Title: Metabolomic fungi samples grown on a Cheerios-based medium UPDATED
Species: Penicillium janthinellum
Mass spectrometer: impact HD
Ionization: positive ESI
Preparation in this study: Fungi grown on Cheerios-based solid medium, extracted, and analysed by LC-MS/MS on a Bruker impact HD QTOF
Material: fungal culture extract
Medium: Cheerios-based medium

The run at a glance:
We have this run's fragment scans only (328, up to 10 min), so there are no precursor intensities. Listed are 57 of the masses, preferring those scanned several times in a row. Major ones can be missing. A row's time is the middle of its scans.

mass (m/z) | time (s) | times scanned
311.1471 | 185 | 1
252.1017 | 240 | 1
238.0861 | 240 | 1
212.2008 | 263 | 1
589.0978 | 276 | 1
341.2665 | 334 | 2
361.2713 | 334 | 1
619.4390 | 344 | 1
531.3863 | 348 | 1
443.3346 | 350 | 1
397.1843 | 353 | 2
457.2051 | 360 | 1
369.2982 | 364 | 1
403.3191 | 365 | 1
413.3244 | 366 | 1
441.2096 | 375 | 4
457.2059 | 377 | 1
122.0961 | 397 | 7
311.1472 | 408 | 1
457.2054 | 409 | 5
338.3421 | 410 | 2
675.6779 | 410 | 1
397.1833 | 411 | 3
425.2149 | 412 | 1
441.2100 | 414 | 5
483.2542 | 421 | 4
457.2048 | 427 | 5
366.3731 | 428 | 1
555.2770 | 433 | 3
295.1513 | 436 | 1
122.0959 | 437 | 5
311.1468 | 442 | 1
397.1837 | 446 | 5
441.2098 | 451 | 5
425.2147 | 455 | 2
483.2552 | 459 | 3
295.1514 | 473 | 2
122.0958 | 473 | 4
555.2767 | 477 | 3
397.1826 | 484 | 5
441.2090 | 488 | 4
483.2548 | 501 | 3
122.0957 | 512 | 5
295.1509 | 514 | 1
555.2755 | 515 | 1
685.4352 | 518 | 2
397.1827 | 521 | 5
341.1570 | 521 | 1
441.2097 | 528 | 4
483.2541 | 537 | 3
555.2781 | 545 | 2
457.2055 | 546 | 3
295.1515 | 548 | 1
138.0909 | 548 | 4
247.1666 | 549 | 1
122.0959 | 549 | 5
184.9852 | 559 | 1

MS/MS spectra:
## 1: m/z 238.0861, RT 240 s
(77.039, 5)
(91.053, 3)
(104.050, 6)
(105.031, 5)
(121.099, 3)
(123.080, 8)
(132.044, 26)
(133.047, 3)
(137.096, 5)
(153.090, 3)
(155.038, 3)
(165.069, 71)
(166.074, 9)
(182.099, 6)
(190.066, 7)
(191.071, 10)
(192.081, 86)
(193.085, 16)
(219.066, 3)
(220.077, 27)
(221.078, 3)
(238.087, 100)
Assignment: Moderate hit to Viridicatin, c1ccccc1-c1c(O)c(=O)[nH]c2ccccc12; C15H11NO2 as [M+H]+. The formula is firmer than the structure. Ambiguous: O=c1[nH]c2ccccc2c(O)c1-c1ccccc1 fits too. (Organoheterocyclic compounds > Quinolines and derivatives).
Peak formulas, by exact mass:
m/z 132.044 C8H6NO+
m/z 165.069 C13H9+ loss of C2H3NO2
m/z 192.081 C14H10N+ loss of CH2O2
m/z 220.077 C15H10NO+ loss of H2O
m/z 238.087 C15H12NO2+ precursor

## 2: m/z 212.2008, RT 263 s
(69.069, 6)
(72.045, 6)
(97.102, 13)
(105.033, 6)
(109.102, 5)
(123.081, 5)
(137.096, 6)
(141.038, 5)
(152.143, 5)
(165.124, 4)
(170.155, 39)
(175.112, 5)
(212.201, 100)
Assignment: C13H26NO+; most likely C13H25NO as [M+H]+. No structure assigned.
Peak formulas, by exact mass:
m/z 69.069 C5H9+
m/z 72.045 C3H6NO+
m/z 97.102 C7H13+
m/z 109.102 C8H13+
m/z 152.143 C10H18N+ loss of C3H8O
m/z 170.155 C10H20NO+ loss of C3H6
m/z 212.201 C13H26NO+ precursor
Possible structures for C13H25NO [M+H]+ (probability):
N-Ethyl-4-menthane-3-carboxamide, CCNC(=O)C1CC(C)CCC1C(C)C, p=16%
4,4,7,7-tetramethylazecan-2-one, CC1(C)CCCNC(=O)CC(C)(C)CC1, p=4%
something else, p=80%

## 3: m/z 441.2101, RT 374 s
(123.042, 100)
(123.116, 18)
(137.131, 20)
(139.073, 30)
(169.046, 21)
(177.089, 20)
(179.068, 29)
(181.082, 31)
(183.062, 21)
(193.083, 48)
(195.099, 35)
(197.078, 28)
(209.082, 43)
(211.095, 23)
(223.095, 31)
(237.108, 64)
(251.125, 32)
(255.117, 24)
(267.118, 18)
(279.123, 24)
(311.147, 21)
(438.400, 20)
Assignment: C20H34NaO9+; most likely C20H34O9 as [M+Na]+. No structure assigned. A better scan would help confirm this.
Peak formulas, by exact mass:
m/z 123.116 C9H15+
m/z 139.073 C6H12NaO2+
m/z 169.046 C6H10NaO4+
m/z 177.089 C9H14NaO2+
m/z 251.125 C12H20NaO4+

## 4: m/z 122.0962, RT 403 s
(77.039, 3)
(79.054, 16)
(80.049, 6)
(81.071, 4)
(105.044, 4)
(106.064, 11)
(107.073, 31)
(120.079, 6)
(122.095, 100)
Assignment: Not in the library, but it fragments like 3,5-Dimethylpyridine (Cc1cncc(C)c1) offset by +14.0157 = +CH2. Formula C8H11N, [M+H]+. Reads as one more CH2 (methylated form or homolog). The formula is firmer than the structure.
Peak formulas, by exact mass:
m/z 77.039 C6H5+ loss of C2H7N
m/z 79.054 C6H7+ loss of C2H5N
m/z 80.049 C5H6N+ loss of C3H6
m/z 81.071 C6H9+ loss of C2H3N
m/z 106.064 C7H8N+ loss of CH4
m/z 107.073 C7H9N+•
m/z 122.095 C8H12N+ precursor

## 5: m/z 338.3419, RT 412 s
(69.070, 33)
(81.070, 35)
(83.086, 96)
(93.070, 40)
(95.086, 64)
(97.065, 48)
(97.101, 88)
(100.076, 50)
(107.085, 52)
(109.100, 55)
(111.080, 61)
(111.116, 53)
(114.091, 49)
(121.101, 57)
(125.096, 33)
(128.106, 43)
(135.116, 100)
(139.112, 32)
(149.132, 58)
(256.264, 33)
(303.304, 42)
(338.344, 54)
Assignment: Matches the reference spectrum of FA 22:1 amide: C22H43NO, ion [M+H]+. Double-bond position and branching are not determined. (fatty acid amide).
Peak formulas, by exact mass:
m/z 69.070 C5H9+
m/z 81.070 C6H9+
m/z 83.086 C6H11+
m/z 93.070 C7H9+
m/z 95.086 C7H11+
m/z 97.065 C6H9O+
m/z 97.101 C7H13+
m/z 100.076 C5H10NO+
m/z 107.085 C8H11+
m/z 109.100 C8H13+
m/z 111.080 C7H11O+
m/z 111.116 C8H15+
m/z 114.091 C6H12NO+
m/z 121.101 C9H13+
m/z 125.096 C8H13O+
m/z 128.106 C7H14NO+
m/z 135.116 C10H15+
m/z 139.112 C9H15O+
m/z 149.132 C11H17+
m/z 303.304 C22H39+ loss of H2O + NH3
m/z 338.344 C22H44NO+ precursor

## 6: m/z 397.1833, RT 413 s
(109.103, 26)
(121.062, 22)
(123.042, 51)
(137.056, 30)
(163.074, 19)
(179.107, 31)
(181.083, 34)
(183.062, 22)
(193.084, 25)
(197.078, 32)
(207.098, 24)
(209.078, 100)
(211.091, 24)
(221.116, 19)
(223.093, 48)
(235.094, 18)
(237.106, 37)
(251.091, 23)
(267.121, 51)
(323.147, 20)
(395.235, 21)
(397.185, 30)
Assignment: C18H30NaO8+; most likely C18H30O8 as [M+Na]+. No structure assigned. A better scan would help confirm this.
Peak formulas, by exact mass:
m/z 207.098 C10H16NaO3+
m/z 235.094 C11H16NaO4+
m/z 397.185 C18H30NaO8+ precursor

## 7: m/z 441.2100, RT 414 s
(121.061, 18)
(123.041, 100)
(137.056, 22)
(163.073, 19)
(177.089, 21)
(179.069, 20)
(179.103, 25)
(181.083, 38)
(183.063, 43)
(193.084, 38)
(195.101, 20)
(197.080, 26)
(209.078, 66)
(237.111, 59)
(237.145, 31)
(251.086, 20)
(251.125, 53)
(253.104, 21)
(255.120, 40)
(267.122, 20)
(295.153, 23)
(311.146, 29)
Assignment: C20H34NaO9+; most likely C20H34O9 as [M+Na]+. No structure assigned. A better scan would help confirm this.
Peak formulas, by exact mass:
m/z 237.145 C12H22NaO3+
m/z 251.125 C12H20NaO4+
m/z 253.104 C11H18NaO5+

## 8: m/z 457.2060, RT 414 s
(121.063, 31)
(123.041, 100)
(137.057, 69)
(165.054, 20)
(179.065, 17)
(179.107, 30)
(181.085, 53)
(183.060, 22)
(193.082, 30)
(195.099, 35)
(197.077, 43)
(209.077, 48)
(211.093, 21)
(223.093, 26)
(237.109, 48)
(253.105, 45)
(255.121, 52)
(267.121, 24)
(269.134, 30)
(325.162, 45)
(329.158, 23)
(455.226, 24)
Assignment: C20H34NaO10+; most likely C20H34O10 as [M+Na]+. No structure assigned. A better scan would help confirm this.
Peak formulas, by exact mass:
m/z 211.093 C9H16NaO4+
m/z 269.134 C12H22NaO5+
m/z 325.162 C15H26NaO6+

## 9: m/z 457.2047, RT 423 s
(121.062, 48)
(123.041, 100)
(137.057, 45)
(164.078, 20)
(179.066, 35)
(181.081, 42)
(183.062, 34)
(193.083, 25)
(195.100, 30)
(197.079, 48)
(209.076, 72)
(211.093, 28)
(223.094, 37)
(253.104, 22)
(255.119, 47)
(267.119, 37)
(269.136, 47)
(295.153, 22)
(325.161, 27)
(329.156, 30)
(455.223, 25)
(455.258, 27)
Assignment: C20H34NaO10+; most likely C20H34O10 as [M+Na]+. No structure assigned. A better scan would help confirm this.
Peak formulas, by exact mass:
m/z 211.093 C9H16NaO4+
m/z 253.104 C11H18NaO5+
m/z 325.161 C15H26NaO6+
m/z 329.156 C14H26NaO7+

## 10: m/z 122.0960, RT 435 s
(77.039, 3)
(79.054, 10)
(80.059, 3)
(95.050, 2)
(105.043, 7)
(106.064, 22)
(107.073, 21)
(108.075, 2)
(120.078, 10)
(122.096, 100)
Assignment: C8H12N+; most likely C8H11N as [M+H]+. No structure assigned. Likely class: Pyridines and derivatives.
Peak formulas, by exact mass:
m/z 77.039 C6H5+ loss of C2H7N
m/z 79.054 C6H7+ loss of C2H5N
m/z 106.064 C7H8N+ loss of CH4
m/z 107.073 C7H9N+•
m/z 122.096 C8H12N+ precursor
Possible structures for C8H11N [M+H]+ (probability):
2,4,6-Trimethylpyridine, Cc1cc(C)nc(C)c1, p=38%
2,3,6-trimethylpyridine, Cc1ccc(C)c(C)n1, p=4%
something else, p=58%

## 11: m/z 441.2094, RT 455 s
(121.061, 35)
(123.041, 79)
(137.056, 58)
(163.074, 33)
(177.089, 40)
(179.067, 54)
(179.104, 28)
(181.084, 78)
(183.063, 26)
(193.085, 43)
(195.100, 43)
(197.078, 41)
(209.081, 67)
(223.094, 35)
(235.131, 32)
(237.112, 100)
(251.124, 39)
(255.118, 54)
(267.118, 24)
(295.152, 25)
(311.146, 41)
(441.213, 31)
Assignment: C20H34NaO9+; most likely C20H34O9 as [M+Na]+. No structure assigned. A better scan would help confirm this.
Peak formulas, by exact mass:
m/z 177.089 C9H14NaO2+
m/z 251.124 C12H20NaO4+
m/z 441.213 C20H34NaO9+ precursor

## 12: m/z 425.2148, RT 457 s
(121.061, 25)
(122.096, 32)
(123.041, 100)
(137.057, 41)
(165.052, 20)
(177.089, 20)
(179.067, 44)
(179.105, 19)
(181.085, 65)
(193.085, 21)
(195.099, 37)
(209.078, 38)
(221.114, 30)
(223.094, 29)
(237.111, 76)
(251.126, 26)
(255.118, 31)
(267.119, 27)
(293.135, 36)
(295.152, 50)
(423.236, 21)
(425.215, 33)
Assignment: C20H34NaO8+; most likely C20H34O8 as [M+Na]+. No structure assigned.
Peak formulas, by exact mass:
m/z 177.089 C9H14NaO2+
m/z 221.114 C11H18NaO3+
m/z 293.135 C14H22NaO5+
m/z 425.215 C20H34NaO8+ precursor

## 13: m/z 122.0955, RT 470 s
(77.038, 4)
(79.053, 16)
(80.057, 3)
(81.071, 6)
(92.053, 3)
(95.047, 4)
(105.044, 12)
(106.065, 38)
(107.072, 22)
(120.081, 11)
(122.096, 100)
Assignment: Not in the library, but it fragments like 3,5-Dimethylpyridine (Cc1cncc(C)c1) offset by +14.0157 = +CH2. That gives C8H11N ([M+H]+). Most simply one more CH2 (methylated form or homolog), position undetermined. Treat the relationship as a lead only.
Peak formulas, by exact mass:
m/z 77.038 C6H5+ loss of C2H7N
m/z 79.053 C6H7+ loss of C2H5N
m/z 81.071 C6H9+ loss of C2H3N
m/z 106.065 C7H8N+ loss of CH4
m/z 107.072 C7H9N+•
m/z 122.096 C8H12N+ precursor

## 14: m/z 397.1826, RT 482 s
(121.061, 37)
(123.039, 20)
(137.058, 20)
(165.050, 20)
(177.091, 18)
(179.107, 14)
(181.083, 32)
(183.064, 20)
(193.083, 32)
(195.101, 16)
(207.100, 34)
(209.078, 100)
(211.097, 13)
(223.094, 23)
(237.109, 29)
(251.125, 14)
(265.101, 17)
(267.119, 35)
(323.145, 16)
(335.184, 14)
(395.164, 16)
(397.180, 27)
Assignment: C18H30NaO8+; most likely C18H30O8 as [M+Na]+. No structure assigned. A better scan would help confirm this.
Peak formulas, by exact mass:
m/z 177.091 C11H13O2+
m/z 211.097 C11H15O4+
m/z 251.125 C12H20NaO4+
m/z 323.145 C15H24NaO6+ loss of C3H6O2
m/z 335.184 C17H28NaO5+ loss of CH2O3
m/z 397.180 C18H30NaO8+ precursor

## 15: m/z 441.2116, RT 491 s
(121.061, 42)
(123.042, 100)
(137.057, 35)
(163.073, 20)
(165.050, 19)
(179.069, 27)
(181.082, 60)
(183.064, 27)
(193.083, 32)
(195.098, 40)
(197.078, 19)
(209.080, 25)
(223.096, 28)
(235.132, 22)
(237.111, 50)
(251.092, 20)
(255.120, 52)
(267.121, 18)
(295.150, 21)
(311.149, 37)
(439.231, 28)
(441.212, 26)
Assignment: C20H34NaO9+; most likely C20H34O9 as [M+Na]+. No structure assigned. A better scan would help confirm this.
Peak formulas, by exact mass:
m/z 311.149 C16H23O6+
m/z 441.212 C20H34NaO9+ precursor

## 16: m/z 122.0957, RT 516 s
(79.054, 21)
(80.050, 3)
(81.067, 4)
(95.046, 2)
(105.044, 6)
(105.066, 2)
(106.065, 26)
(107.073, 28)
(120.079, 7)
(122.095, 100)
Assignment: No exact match. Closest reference: 3,5-Dimethylpyridine, Cc1cncc(C)c1 ([M+H]+ 108.0808), shifted by +14.0157 (+CH2). That gives C8H11N ([M+H]+). Likely change: one more CH2 (methylated form or homolog). Treat the relationship as a lead only.
Peak formulas, by exact mass:
m/z 79.054 C6H7+ loss of C2H5N
m/z 80.050 C5H6N+ loss of C3H6
m/z 106.065 C7H8N+ loss of CH4
m/z 107.073 C7H9N+•
m/z 122.095 C8H12N+ precursor

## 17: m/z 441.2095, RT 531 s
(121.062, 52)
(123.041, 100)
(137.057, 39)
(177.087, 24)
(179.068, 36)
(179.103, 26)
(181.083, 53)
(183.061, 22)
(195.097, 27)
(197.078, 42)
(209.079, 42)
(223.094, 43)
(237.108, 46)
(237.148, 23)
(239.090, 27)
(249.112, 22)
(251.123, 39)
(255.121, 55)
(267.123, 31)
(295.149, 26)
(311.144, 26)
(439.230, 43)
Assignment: C20H34NaO9+; most likely C20H34O9 as [M+Na]+. No structure assigned. A better scan would help confirm this.
Peak formulas, by exact mass:
m/z 237.148 C14H21O3+
m/z 251.123 C12H20NaO4+
m/z 311.144 C14H24NaO6+

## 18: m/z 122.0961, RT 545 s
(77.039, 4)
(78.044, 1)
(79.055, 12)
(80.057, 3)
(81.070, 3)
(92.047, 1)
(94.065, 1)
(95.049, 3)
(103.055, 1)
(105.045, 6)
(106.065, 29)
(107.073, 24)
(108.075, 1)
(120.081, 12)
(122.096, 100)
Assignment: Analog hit: 3,5-Dimethylpyridine | Cc1cncc(C)c1 | [M+H]+ | delta +14.0157 | +CH2. That gives C8H11N ([M+H]+). Suggests one more CH2 (methylated form or homolog). The scaffold is a hypothesis.
Peak formulas, by exact mass:
m/z 77.039 C6H5+ loss of C2H7N
m/z 79.055 C6H7+ loss of C2H5N
m/z 81.070 C6H9+ loss of C2H3N
m/z 94.065 C6H8N+ loss of C2H4
m/z 106.065 C7H8N+ loss of CH4
m/z 107.073 C7H9N+•
m/z 122.096 C8H12N+ precursor

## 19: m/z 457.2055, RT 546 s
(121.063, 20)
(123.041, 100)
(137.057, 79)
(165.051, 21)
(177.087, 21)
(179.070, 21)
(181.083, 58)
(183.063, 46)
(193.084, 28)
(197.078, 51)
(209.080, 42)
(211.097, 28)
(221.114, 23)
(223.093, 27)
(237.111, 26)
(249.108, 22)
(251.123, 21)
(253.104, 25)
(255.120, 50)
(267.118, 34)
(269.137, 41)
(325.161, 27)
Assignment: C20H34NaO10+; most likely C20H34O10 as [M+Na]+. No structure assigned.
Peak formulas, by exact mass:
m/z 177.087 C9H14NaO2+
m/z 211.097 C11H15O4+
m/z 221.114 C11H18NaO3+
m/z 249.108 C12H18NaO4+
m/z 251.123 C12H20NaO4+
m/z 253.104 C11H18NaO5+
m/z 325.161 C15H26NaO6+

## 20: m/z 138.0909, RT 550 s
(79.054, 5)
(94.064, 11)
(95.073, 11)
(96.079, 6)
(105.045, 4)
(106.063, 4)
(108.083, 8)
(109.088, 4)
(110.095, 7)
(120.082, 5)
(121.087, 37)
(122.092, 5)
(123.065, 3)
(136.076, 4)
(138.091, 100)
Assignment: C8H12NO+; most likely C8H11NO as [M+H]+. No structure assigned.
Peak formulas, by exact mass:
m/z 79.054 C6H7+ loss of C2H5NO
m/z 94.064 C6H8N+ loss of C2H4O
m/z 96.079 C6H10N+ loss of C2H2O
m/z 110.095 C7H12N+ loss of CO
m/z 120.082 C8H10N+ loss of H2O
m/z 121.087 C8H11N+•
m/z 138.091 C8H12NO+ precursor

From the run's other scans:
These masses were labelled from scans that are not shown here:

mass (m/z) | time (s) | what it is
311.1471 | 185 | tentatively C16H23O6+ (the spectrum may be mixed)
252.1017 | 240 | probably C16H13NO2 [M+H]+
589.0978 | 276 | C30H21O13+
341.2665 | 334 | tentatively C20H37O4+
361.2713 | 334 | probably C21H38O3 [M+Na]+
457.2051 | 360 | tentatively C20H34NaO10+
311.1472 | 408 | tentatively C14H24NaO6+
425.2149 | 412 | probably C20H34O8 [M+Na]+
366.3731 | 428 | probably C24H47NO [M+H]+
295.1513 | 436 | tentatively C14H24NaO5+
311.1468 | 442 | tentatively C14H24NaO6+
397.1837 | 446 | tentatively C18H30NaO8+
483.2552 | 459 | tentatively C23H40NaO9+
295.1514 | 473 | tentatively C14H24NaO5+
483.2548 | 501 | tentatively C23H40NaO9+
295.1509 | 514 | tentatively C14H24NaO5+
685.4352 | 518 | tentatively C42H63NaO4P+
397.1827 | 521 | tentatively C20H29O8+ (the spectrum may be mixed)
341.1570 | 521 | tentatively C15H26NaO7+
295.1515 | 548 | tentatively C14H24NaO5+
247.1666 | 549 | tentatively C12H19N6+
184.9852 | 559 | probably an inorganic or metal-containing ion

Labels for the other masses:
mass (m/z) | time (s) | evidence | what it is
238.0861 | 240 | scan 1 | tentatively Viridicatin or an isomer, C15H11NO2 [M+H]+
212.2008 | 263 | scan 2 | probably C13H25NO [M+H]+
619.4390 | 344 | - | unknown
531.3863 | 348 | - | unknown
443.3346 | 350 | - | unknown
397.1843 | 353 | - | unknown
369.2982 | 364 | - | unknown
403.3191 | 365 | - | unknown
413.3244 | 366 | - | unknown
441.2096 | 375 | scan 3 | probably C20H34O9 [M+Na]+
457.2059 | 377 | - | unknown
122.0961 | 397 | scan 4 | probably C8H11N [M+H]+
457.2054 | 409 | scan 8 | probably C20H34O10 [M+Na]+
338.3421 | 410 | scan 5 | putatively FA 22:1 amide, C22H43NO [M+H]+, usually a lab contaminant
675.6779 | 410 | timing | probably [2M+H]+ of the molecule that gives 338.3421 (putatively FA 22:1 amide), usually a lab contaminant
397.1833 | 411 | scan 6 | probably C18H30O8 [M+Na]+
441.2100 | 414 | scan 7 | probably C20H34O9 [M+Na]+
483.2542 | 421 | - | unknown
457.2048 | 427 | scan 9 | probably C20H34O10 [M+Na]+
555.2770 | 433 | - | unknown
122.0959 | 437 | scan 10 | probably C8H11N [M+H]+
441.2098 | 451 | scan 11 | probably C20H34O9 [M+Na]+
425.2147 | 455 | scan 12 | probably C20H34O8 [M+Na]+
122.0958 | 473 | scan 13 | probably C8H11N [M+H]+
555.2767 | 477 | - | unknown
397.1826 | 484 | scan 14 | probably C18H30O8 [M+Na]+
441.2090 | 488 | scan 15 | probably C20H34O9 [M+Na]+
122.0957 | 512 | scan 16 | probably C8H11N [M+H]+
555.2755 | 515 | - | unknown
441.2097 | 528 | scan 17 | probably C20H34O9 [M+Na]+
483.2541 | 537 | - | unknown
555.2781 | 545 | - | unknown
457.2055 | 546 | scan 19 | probably C20H34O10 [M+Na]+
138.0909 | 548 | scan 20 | probably C8H11NO [M+H]+
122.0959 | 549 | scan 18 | probably C8H11N [M+H]+

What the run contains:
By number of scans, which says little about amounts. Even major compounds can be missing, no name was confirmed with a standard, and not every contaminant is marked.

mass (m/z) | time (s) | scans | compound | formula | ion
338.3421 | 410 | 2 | putatively FA 22:1 amide, usually a lab contaminant | C22H43NO | [M+H]+
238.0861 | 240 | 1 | tentatively Viridicatin or an isomer | C15H11NO2 | [M+H]+